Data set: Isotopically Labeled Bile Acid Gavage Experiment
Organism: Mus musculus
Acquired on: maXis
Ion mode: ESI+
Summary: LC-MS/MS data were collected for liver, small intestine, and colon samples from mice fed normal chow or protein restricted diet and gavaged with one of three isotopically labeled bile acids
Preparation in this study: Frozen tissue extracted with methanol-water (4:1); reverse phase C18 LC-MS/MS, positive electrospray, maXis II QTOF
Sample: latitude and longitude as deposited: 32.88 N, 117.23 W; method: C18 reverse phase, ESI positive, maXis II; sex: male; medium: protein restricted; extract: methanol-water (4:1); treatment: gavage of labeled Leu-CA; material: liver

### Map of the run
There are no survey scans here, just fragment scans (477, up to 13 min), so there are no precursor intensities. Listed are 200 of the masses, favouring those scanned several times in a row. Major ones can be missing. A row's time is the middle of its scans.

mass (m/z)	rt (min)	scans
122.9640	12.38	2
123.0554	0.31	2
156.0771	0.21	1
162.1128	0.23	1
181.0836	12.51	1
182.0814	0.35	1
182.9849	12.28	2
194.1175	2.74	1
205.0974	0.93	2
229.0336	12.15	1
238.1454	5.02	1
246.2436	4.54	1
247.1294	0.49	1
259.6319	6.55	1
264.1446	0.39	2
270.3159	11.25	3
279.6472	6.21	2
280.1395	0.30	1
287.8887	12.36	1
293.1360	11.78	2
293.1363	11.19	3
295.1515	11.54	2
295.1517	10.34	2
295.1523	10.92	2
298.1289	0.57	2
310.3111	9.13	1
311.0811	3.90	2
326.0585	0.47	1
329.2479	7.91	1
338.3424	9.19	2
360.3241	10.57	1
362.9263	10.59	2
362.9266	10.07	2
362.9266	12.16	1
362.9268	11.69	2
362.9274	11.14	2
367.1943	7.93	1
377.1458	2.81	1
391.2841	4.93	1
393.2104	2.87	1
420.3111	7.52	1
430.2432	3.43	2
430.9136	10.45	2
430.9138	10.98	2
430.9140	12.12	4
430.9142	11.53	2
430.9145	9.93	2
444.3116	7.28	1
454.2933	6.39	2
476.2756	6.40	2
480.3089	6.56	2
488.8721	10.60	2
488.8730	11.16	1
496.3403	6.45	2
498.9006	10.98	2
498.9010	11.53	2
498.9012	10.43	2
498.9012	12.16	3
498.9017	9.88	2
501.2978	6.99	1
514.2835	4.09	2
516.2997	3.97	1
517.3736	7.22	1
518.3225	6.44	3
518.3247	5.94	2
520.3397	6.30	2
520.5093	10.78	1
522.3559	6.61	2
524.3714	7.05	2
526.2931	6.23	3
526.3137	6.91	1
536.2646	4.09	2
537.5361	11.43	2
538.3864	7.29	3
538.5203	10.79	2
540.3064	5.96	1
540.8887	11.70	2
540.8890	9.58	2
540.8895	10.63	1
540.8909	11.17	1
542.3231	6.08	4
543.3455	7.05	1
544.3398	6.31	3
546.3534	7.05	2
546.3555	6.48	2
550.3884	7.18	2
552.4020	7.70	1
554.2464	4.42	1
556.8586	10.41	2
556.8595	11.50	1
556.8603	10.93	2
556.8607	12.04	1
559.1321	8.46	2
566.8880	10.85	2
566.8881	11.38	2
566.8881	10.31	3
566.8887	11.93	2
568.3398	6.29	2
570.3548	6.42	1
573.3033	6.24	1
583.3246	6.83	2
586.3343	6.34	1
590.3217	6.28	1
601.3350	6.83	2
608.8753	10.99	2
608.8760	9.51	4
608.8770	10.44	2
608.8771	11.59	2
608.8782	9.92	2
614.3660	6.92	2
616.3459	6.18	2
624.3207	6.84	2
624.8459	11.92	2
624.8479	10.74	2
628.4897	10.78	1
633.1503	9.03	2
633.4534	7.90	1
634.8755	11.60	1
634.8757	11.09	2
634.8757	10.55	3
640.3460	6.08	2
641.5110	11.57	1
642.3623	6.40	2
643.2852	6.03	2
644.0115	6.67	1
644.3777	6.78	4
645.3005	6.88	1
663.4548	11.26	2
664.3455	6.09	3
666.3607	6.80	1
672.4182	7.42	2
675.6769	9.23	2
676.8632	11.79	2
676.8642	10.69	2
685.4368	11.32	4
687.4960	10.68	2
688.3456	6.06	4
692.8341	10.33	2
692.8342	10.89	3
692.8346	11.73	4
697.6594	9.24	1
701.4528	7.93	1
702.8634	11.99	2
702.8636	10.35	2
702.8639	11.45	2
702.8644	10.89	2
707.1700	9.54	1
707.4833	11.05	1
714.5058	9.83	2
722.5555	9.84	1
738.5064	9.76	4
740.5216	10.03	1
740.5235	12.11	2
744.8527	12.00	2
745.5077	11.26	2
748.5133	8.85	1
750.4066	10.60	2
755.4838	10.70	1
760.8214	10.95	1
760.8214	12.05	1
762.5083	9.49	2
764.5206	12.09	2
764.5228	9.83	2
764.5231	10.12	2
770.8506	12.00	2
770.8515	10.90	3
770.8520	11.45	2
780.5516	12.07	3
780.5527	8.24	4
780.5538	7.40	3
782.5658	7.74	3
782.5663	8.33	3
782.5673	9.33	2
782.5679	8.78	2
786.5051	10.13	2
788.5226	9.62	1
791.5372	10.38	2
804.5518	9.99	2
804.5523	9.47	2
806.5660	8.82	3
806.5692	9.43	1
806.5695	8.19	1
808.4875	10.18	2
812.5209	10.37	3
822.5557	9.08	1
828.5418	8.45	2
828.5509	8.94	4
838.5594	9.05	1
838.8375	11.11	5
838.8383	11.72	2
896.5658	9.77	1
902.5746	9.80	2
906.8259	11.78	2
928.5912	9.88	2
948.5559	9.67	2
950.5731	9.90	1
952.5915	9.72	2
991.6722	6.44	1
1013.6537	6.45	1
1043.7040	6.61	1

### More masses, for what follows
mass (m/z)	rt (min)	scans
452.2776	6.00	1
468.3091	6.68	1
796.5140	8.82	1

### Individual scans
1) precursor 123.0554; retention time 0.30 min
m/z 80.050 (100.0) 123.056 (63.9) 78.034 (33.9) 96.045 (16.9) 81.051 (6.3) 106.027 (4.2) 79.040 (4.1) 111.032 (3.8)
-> [M+H]+ of C6H6N2O: Nicotinamide, NC(=O)c1cccnc1. Estimated probability 0.91. Class: Pyridines and derivatives.
Chance of each structure for C6H6N2O [M+H]+:
- Nicotinamide, NC(=O)c1cccnc1 (0.91)
- something else (0.09)
Peaks:
- 123.056 = precursor
- 96.045 = C5H6NO+
- 80.050 = C5H6N+
- 78.034 = C5H4N+

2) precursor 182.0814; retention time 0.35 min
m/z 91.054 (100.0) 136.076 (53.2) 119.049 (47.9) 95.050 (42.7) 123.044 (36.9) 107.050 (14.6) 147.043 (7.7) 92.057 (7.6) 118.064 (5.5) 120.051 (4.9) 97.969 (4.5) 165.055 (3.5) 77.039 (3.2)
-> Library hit: Tyrosine; C9H11NO3; [M+H]+; NC(Cc1ccc(O)cc1)C(=O)O. No standard was run, so an isomer is possible. Compound class: Organic acids and derivatives / Carboxylic acids and derivatives.
Peaks:
- 165.055 = C9H9O3+
- 147.043 = C9H7O2+
- 136.076 = C8H10NO+ tyrosine immonium
- 123.044 = C7H7O2+
- 119.049 = C8H7O+
- 95.050 = C6H7O+ (piece *c1ccc(O)cc1)
- 91.054 = C7H7+ benzyl/tropylium
- 77.039 = C6H5+ phenyl

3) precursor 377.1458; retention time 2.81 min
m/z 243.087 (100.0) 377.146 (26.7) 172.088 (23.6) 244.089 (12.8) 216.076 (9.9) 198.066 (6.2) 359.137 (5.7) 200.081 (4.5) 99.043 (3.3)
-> C17H20N4O6, seen as [M+H]+. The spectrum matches Riboflavin, Cc1cc2nc3c(=O)[nH]c(=O)nc-3n(CC(O)C(O)C(O)CO)c2cc1C (MSI level 2).
Peaks:
- 377.146 = precursor
- 200.081 = C11H10N3O+
- 198.066 = C11H8N3O+
- 172.088 = C10H10N3+

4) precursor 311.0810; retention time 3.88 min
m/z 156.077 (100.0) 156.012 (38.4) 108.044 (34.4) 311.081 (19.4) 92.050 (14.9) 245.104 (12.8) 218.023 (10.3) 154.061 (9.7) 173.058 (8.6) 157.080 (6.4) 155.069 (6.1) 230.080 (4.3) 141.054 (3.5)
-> Likely Sulfadimethoxine, COc1cc(NS(=O)(=O)c2ccc(N)cc2)nc(OC)n1 (C12H14N4O4S, [M+H]+). Estimated probability 0.79. Class: Benzene and substituted derivatives.
Chance of each structure for C12H14N4O4S [M+H]+:
- Sulfadimethoxine, COc1cc(NS(=O)(=O)c2ccc(N)cc2)nc(OC)n1 (0.79)
- sulphamoprine, COc1cc(OC)nc(NS(=O)(=O)c2ccc(N)cc2)n1 (0.09)
- Sulfadoxine, COc1ncnc(NS(=O)(=O)c2ccc(N)cc2)c1OC (0.05)
- something else (0.07)
Peaks:
- 311.081 = precursor
- 245.104 = C12H13N4O2+
- 218.023 = C6H8N3O4S+ (piece *S(=O)(=O)Nc1cc(OC)nc(OC)n1)
- 156.077 = C6H10N3O2+ (piece *Nc1cc(OC)nc(OC)n1)
- 156.012 = C6H6NO2S+ (piece *S(=O)(=O)c1ccc(N)cc1)
- 154.061 = C6H8N3O2+ (piece *Nc1cc(OC)nc(OC)n1)
- 108.044 = C6H6NO+
- 92.050 = C6H6N+ (piece *c1ccc(N)cc1)

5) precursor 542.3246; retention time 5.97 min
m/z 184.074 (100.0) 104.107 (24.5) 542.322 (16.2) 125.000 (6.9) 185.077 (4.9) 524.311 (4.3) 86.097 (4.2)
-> [M+H]+ of LPC 20:5, C28H48NO7P (rule-based lipid annotation).
Peaks:
- 542.322 = precursor
- 184.074 = C5H15NO4P+
- 125.000 = C2H6O4P+
- 104.107 = C5H14NO+
- 86.097 = C5H12N+

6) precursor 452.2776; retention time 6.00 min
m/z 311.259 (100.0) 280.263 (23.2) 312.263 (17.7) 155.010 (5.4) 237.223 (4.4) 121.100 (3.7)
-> Fragments are those of a lysophosphatidylethanolamine. Mass fits LPE 16:1, C21H42NO7P, as [M+H]+.
Peaks:
- 311.259 = C19H35O3+
- 280.263 = C18H34NO+
- 155.010 = C3H8O5P+

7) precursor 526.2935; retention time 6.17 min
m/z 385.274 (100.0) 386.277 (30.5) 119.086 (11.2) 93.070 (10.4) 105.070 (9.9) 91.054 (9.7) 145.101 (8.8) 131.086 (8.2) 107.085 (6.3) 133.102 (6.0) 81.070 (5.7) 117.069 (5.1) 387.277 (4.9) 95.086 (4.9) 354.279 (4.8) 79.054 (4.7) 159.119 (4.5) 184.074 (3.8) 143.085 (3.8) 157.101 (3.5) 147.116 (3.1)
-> lysophosphatidylethanolamine; LPE 22:6; C27H44NO7P; [M+H]+.
Peaks:
- 385.274 = C25H37O3+
- 354.279 = C24H36NO+
- 145.101 = C11H13+
- 133.102 = C10H13+
- 131.086 = C10H11+
- 119.086 = C9H11+
- 117.069 = C9H9+
- 107.085 = C8H11+
- 105.070 = C8H9+
- 95.086 = C7H11+
- 93.070 = C7H9+
- 91.054 = C7H7+
- 81.070 = C6H9+
- 79.054 = C6H7+

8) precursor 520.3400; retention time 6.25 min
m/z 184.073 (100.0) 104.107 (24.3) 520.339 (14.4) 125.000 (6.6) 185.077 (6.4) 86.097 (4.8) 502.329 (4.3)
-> Level 3: LPC 18:2 | C26H50NO7P | [M+H]+. The chain is known only by its carbons and double bonds.
Peaks:
- 520.339 = precursor
- 502.329 = C26H49NO6P+
- 184.073 = C5H15NO4P+
- 125.000 = C2H6O4P+
- 104.107 = C5H14NO+
- 86.097 = C5H12N+

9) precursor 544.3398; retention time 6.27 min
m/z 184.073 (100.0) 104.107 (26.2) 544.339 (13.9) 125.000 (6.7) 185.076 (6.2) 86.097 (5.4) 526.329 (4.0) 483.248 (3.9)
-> [M+H]+ of LPC 20:4, C28H50NO7P (rule-based lipid annotation).
Peaks:
- 544.339 = precursor
- 526.329 = C28H49NO6P+
- 184.073 = C5H15NO4P+
- 125.000 = C2H6O4P+
- 104.107 = C5H14NO+
- 86.097 = C5H12N+

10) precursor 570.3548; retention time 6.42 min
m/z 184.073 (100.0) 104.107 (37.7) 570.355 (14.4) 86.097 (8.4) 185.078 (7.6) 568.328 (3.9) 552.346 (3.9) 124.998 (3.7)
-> Level 3: LPC 22:5 | C30H52NO7P | [M+H]+.
Peaks:
- 570.355 = precursor
- 184.073 = C5H15NO4P+
- 104.107 = C5H14NO+
- 86.097 = C5H12N+

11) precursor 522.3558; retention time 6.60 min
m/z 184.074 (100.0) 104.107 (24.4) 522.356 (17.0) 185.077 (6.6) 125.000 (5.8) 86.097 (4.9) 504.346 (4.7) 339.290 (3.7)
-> Lipid: LPC 18:1 (C26H52NO7P, [M+H]+).
Peaks:
- 522.356 = precursor
- 504.346 = C26H51NO6P+
- 184.074 = C5H15NO4P+
- 125.000 = C2H6O4P+
- 104.107 = C5H14NO+
- 86.097 = C5H12N+

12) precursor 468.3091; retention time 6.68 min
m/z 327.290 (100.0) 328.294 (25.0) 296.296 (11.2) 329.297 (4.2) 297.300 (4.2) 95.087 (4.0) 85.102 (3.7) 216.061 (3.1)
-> lysophosphatidylethanolamine; LPE 17:0; C22H46NO7P; [M+H]+. Branching and the place of the chain on the backbone are not determined.
Peaks:
- 327.290 = C20H39O3+
- 296.296 = C19H38NO+
- 95.087 = C7H11+

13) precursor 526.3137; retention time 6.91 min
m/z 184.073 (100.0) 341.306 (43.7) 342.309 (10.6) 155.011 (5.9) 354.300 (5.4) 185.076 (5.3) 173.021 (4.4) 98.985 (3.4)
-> Tentatively the lipid LPS 18:0 (C24H48NO9P, [M+H]+). Estimated probability 0.57.
Peaks:
- 354.300 = C21H40NO3+
- 341.306 = C21H41O3+
- 184.073 = C5H15NO4P+
- 173.021 = C3H10O6P+
- 155.011 = C3H8O5P+

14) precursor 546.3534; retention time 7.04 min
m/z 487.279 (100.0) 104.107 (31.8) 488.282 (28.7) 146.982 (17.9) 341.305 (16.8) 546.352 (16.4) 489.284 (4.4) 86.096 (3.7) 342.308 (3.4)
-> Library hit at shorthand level: LPC 18:0 | C26H54NO7P | [M+Na]+.
Peaks:
- 546.352 = precursor
- 487.279 = C23H45NaO7P+
- 341.305 = C21H41O3+
- 146.982 = C2H5NaO4P+
- 104.107 = C5H14NO+
- 86.096 = C5H12N+

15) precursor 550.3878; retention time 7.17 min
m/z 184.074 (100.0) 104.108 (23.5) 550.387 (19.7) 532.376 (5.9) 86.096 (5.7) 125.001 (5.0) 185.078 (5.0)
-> Level 3: LPC 20:1 | C28H56NO7P | [M+H]+.
Peaks:
- 550.387 = precursor
- 532.376 = C28H55NO6P+
- 184.074 = C5H15NO4P+
- 125.001 = C2H6O4P+
- 104.108 = C5H14NO+
- 86.096 = C5H12N+

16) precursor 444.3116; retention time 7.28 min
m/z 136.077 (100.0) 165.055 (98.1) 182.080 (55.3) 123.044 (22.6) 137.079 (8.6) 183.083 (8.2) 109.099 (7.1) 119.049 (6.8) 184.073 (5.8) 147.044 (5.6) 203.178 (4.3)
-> Lipid FA 18:2 amide of tyrosine (C27H41NO4, [M+H]+), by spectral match. Belongs to N-acyl amide.
Peaks:
- 182.080 = C9H12NO3+
- 165.055 = C9H9O3+
- 147.044 = C9H7O2+
- 136.077 = C8H10NO+
- 123.044 = C7H7O2+
- 119.049 = C8H7O+

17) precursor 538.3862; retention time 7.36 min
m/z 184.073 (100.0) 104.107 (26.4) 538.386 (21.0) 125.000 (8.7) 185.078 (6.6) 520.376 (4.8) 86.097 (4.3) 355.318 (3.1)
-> lysophosphatidylcholine; LPC 19:0; C27H56NO7P; [M+H]+. Branching and the place of the chain on the backbone are not determined.
Peaks:
- 538.386 = precursor
- 520.376 = C27H55NO6P+
- 184.073 = C5H15NO4P+
- 125.000 = C2H6O4P+
- 104.107 = C5H14NO+
- 86.097 = C5H12N+

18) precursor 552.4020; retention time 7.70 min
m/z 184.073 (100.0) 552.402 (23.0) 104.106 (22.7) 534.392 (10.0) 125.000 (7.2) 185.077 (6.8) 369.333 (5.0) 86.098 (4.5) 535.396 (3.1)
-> lysophosphatidylcholine; LPC 20:0; C28H58NO7P; [M+H]+.
Peaks:
- 552.402 = precursor
- 534.392 = C28H57NO6P+
- 184.073 = C5H15NO4P+
- 125.000 = C2H6O4P+
- 104.106 = C5H14NO+

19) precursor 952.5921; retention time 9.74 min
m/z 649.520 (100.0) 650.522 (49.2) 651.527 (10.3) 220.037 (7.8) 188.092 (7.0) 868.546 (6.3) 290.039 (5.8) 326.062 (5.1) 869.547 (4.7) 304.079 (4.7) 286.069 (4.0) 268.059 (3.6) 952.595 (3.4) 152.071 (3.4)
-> Tentatively CCC=CCC=CCC=CCC=CCC=CCC=CCCC(=O)OC(COC(=O)CCCCCCCC=CCCCCCCCC)COP(=O)(O)OCCNCC1(O)OCC(O)C(O)C1O or a related isomer (C51H86NO13P, [M+H]+). Estimated probability 0.51.
Chance of each structure for C51H86NO13P [M+H]+:
- CCC=CCC=CCC=CCC=CCC=CCC=CCCC(=O)OC(COC(=O)CCCCCCCC=CCCCCCCCC)COP(=O)(O)OCCNCC1(O)OCC(O)C(O)C1O (0.37)
- CCC=CCC=CCC=CCC=CCC=CCC=CCCC(=O)OCC(COP(=O)(O)OCCNCC1(O)OCC(O)C(O)C1O)OC(=O)CCCCCCCC=CCCCCCCCC (0.10)
- something else (0.53)
Peaks:
- 952.595 = precursor
- 649.520 = C43H69O4+
- 304.079 = C8H19NO9P+
- 286.069 = C8H17NO8P+
- 220.037 = C7H11NO5P+
- 188.092 = C8H14NO4+

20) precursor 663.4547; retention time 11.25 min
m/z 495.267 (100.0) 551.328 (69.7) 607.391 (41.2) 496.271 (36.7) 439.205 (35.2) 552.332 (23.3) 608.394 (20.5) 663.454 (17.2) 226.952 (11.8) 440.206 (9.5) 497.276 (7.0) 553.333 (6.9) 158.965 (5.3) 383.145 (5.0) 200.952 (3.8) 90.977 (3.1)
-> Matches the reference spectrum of Tris(2,4-di-tert-butylphenyl)phosphate. Formula C42H63O4P, ion [M+H]+, structure CC(C)(C)c1ccc(OP(=O)(Oc2ccc(C(C)(C)C)cc2C(C)(C)C)Oc2ccc(C(C)(C)C)cc2C(C)(C)C)c(C(C)(C)C)c1.
Peaks:
- 663.454 = precursor
- 607.391 = C38H56O4P+
- 551.328 = C34H48O4P+
- 495.267 = C30H40O4P+
- 439.205 = C26H32O4P+

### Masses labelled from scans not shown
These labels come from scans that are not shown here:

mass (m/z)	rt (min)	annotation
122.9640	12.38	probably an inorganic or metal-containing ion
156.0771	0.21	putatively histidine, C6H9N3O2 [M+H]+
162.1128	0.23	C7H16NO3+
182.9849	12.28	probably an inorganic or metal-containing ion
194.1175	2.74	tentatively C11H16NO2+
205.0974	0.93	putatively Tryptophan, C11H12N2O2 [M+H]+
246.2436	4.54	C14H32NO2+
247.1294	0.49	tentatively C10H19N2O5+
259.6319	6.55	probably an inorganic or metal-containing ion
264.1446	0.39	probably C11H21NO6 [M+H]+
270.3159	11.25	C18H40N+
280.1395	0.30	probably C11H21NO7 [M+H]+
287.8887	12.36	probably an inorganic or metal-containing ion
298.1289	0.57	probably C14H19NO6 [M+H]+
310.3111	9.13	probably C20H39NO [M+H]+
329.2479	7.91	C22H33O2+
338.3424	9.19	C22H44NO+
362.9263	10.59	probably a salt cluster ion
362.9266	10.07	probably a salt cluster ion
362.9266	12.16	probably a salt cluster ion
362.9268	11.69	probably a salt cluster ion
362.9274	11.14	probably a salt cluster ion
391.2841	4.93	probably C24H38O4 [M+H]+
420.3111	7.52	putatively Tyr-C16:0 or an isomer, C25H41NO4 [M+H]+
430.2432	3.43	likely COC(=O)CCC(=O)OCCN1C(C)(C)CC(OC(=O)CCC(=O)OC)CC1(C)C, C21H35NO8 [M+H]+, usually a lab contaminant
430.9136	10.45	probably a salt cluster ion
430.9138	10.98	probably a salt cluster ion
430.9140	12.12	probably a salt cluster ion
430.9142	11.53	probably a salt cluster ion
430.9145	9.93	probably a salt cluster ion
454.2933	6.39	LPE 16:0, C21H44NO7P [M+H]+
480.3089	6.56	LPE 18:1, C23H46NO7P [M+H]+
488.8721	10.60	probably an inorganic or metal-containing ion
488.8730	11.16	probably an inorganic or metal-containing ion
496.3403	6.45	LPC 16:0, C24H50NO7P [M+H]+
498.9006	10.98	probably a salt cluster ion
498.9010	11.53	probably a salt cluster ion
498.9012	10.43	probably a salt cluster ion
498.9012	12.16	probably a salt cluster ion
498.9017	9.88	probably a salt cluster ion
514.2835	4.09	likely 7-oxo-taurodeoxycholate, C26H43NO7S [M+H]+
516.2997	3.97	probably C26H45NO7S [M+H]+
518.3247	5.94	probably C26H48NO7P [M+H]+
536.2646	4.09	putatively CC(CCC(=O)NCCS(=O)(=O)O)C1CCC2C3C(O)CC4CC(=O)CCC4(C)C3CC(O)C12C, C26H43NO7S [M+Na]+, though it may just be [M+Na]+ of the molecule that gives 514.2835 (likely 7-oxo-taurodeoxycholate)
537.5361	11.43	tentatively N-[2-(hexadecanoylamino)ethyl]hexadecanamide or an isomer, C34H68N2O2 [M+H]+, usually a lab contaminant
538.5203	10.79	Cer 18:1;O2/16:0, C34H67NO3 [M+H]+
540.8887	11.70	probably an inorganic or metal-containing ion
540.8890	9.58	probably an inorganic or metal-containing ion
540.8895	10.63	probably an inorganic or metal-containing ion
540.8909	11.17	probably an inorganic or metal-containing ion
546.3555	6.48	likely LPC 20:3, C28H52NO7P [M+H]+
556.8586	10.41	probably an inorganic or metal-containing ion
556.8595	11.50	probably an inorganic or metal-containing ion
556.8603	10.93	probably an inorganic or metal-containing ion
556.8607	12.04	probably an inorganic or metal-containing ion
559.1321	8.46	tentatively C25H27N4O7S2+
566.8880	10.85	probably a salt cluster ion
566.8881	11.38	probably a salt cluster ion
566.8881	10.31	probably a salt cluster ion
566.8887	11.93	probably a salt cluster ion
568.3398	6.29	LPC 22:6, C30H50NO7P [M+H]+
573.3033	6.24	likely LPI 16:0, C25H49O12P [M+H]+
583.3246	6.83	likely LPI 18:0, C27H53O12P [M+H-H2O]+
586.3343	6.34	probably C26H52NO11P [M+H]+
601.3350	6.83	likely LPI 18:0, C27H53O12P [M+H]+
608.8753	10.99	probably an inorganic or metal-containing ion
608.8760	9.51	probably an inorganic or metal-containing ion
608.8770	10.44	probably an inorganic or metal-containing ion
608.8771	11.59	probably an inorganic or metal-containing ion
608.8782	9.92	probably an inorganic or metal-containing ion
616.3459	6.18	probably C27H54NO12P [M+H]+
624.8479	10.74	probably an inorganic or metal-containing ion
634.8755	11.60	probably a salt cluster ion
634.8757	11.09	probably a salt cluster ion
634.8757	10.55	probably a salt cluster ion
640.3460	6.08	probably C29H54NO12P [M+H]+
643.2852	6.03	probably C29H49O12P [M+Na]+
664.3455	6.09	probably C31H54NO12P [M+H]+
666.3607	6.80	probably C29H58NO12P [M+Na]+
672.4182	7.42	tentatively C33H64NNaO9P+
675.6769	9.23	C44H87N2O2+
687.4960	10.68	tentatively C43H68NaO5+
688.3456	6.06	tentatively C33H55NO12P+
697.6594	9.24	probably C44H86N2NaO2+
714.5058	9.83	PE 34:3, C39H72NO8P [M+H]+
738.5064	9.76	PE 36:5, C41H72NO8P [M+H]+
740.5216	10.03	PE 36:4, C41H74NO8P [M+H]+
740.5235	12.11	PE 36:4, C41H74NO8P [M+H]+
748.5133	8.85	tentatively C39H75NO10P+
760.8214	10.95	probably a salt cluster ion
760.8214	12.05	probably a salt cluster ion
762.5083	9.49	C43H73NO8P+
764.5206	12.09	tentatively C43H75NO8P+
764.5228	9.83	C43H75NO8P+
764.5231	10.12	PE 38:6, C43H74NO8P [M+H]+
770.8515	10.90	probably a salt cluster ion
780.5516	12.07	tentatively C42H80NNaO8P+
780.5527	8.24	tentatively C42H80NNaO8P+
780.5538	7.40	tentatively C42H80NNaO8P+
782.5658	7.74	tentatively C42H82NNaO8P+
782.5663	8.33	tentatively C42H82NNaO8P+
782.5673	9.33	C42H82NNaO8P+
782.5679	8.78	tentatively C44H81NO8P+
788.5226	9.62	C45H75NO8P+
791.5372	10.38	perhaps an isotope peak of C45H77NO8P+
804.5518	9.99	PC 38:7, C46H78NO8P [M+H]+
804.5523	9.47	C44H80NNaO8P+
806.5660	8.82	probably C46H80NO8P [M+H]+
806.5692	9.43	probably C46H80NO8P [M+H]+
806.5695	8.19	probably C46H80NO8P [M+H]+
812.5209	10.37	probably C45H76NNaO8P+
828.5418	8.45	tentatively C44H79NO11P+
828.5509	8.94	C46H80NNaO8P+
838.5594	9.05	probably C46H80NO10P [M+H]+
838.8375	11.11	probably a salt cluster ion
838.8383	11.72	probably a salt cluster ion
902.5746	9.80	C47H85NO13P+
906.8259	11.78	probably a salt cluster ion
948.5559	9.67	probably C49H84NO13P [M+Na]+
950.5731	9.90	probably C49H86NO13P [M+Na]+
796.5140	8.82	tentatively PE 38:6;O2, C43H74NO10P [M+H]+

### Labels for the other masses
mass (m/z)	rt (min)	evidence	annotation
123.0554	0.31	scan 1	Nicotinamide, C6H6N2O [M+H]+
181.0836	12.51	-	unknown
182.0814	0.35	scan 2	putatively Tyrosine, C9H11NO3 [M+H]+
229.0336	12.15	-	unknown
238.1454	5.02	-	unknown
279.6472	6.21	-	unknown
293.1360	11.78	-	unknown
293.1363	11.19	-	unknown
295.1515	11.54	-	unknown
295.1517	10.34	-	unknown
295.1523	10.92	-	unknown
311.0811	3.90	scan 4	likely Sulfadimethoxine, C12H14N4O4S [M+H]+, often an added standard
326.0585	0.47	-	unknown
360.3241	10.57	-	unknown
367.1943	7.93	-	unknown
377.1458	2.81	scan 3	putatively Riboflavin, C17H20N4O6 [M+H]+
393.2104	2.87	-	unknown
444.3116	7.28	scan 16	putatively FA 18:2 amide of tyrosine, C27H41NO4 [M+H]+
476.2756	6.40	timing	probably [M+Na]+ of the molecule that gives 454.2933 (LPE 16:0)
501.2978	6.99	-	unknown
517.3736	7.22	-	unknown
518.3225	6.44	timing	probably [M+Na]+ of the molecule that gives 496.3403 (LPC 16:0)
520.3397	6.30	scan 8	LPC 18:2, C26H50NO7P [M+H]+
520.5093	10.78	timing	probably [M+H-H2O]+ of the molecule that gives 538.5203 (Cer 18:1;O2/16:0)
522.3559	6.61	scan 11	LPC 18:1, C26H52NO7P [M+H]+
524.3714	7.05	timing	probably [M+H]+ of the molecule that gives 546.3534 (putatively LPC 18:0)
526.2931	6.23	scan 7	LPE 22:6, C27H44NO7P [M+H]+
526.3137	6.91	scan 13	tentatively LPS 18:0, C24H48NO9P [M+H]+
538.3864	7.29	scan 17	LPC 19:0, C27H56NO7P [M+H]+
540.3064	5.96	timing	probably [M+Na]+ of the molecule that gives 518.3247 (C26H48NO7P)
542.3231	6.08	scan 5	LPC 20:5, C28H48NO7P [M+H]+
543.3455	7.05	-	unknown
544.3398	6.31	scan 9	LPC 20:4, C28H50NO7P [M+H]+
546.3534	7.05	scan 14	putatively LPC 18:0, C26H54NO7P [M+Na]+
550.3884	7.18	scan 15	LPC 20:1, C28H56NO7P [M+H]+
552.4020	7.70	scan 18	LPC 20:0, C28H58NO7P [M+H]+
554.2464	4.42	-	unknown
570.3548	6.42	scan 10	LPC 22:5, C30H52NO7P [M+H]+
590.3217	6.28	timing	probably [M+Na]+ of the molecule that gives 568.3398 (LPC 22:6)
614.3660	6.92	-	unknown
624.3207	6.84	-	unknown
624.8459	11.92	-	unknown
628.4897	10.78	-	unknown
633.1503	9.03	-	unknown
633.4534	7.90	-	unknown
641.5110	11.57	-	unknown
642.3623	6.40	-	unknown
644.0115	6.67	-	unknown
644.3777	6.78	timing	probably [M+H]+ of the molecule that gives 666.3607 (C29H58NO12P)
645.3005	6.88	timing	probably [M+2Na-H]+ of the molecule that gives 601.3350 (likely LPI 18:0)
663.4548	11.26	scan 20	putatively Tris(2,4-di-tert-butylphenyl)phosphate, C42H63O4P [M+H]+, usually a lab contaminant
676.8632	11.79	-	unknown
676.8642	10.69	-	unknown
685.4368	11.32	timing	probably [M+Na]+ of the molecule that gives 663.4548 (putatively Tris(2,4-di-tert-butylphenyl)phosphate), usually a lab contaminant
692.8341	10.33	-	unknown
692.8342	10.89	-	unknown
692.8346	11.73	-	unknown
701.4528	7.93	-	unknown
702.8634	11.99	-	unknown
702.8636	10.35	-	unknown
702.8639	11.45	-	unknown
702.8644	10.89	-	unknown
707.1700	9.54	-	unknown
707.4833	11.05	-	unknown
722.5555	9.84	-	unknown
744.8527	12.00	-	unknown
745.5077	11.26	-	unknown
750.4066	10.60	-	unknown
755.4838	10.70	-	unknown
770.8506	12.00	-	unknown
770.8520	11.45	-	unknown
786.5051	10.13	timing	probably [M+Na]+ of the molecule that gives 764.5231 (PE 38:6)
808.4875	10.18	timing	probably [M+2Na-H]+ of the molecule that gives 764.5231 (PE 38:6)
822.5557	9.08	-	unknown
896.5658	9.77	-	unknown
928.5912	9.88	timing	probably [M+H]+ of the molecule that gives 950.5731 (C49H86NO13P)
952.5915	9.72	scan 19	tentatively CCC=CCC=CCC=CCC=CCC=CCC=CCCC(=O)OC(COC(=O)CCCCCCCC=CCCCCCCCC)COP(=O)(O)OCCNCC1(O)OCC(O)C(O)C1O or an isomer, C51H86NO13P [M+H]+
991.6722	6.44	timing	probably [2M+H]+ of the molecule that gives 496.3403 (LPC 16:0)
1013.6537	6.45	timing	probably [2M+Na]+ of the molecule that gives 496.3403 (LPC 16:0)
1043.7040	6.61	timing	probably [2M+H]+ of the molecule that gives 522.3559 (LPC 18:1)
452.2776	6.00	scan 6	LPE 16:1, C21H42NO7P [M+H]+
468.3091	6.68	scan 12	LPE 17:0, C22H46NO7P [M+H]+

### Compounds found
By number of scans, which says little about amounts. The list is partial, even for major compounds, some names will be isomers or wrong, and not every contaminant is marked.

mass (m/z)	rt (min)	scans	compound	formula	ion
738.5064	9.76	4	PE 36:5	C41H72NO8P	[M+H]+
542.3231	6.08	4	LPC 20:5	C28H48NO7P	[M+H]+
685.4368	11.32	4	putatively Tris(2,4-di-tert-butylphenyl)phosphate, usually a lab contaminant	C42H63O4P	probably [M+Na]+
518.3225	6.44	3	LPC 16:0	C24H50NO7P	probably [M+Na]+
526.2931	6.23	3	LPE 22:6	C27H44NO7P	[M+H]+
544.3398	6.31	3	LPC 20:4	C28H50NO7P	[M+H]+
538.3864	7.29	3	LPC 19:0	C27H56NO7P	[M+H]+
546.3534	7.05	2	putatively LPC 18:0	C26H54NO7P	[M+Na]+
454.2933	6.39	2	LPE 16:0	C21H44NO7P	[M+H]+
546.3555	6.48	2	likely LPC 20:3	C28H52NO7P	[M+H]+
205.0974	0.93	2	putatively Tryptophan	C11H12N2O2	[M+H]+
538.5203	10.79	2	Cer 18:1;O2/16:0	C34H67NO3	[M+H]+
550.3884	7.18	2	LPC 20:1	C28H56NO7P	[M+H]+
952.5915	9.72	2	tentatively CCC=CCC=CCC=CCC=CCC=CCC=CCCC(=O)OC(COC(=O)CCCCCCCC=CCCCCCCCC)COP(=O)(O)OCCNCC1(O)OCC(O)C(O)C1O or an isomer	C51H86NO13P	[M+H]+
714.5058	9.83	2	PE 34:3	C39H72NO8P	[M+H]+
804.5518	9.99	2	PC 38:7	C46H78NO8P	[M+H]+
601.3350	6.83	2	likely LPI 18:0	C27H53O12P	[M+H]+
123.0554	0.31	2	Nicotinamide	C6H6N2O	[M+H]+
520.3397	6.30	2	LPC 18:2	C26H50NO7P	[M+H]+
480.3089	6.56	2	LPE 18:1	C23H46NO7P	[M+H]+
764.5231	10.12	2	PE 38:6	C43H74NO8P	[M+H]+
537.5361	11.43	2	tentatively N-[2-(hexadecanoylamino)ethyl]hexadecanamide or an isomer, usually a lab contaminant	C34H68N2O2	[M+H]+
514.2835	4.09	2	likely 7-oxo-taurodeoxycholate	C26H43NO7S	[M+H]+
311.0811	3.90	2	likely Sulfadimethoxine, often an added standard	C12H14N4O4S	[M+H]+
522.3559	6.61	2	LPC 18:1	C26H52NO7P	[M+H]+
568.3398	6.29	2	LPC 22:6	C30H50NO7P	[M+H]+
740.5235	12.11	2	PE 36:4	C41H74NO8P	[M+H]+
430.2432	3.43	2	likely COC(=O)CCC(=O)OCCN1C(C)(C)CC(OC(=O)CCC(=O)OC)CC1(C)C, usually a lab contaminant	C21H35NO8	[M+H]+
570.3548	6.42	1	LPC 22:5	C30H52NO7P	[M+H]+
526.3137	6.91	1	tentatively LPS 18:0	C24H48NO9P	[M+H]+
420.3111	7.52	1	putatively Tyr-C16:0 or an isomer	C25H41NO4	[M+H]+
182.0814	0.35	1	putatively Tyrosine	C9H11NO3	[M+H]+
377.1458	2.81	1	putatively Riboflavin	C17H20N4O6	[M+H]+
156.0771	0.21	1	putatively histidine	C6H9N3O2	[M+H]+
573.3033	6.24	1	likely LPI 16:0	C25H49O12P	[M+H]+
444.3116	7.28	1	putatively FA 18:2 amide of tyrosine	C27H41NO4	[M+H]+
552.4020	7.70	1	LPC 20:0	C28H58NO7P	[M+H]+
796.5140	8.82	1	tentatively PE 38:6;O2	C43H74NO10P	[M+H]+
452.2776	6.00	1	LPE 16:1	C21H42NO7P	[M+H]+
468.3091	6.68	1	LPE 17:0	C22H46NO7P	[M+H]+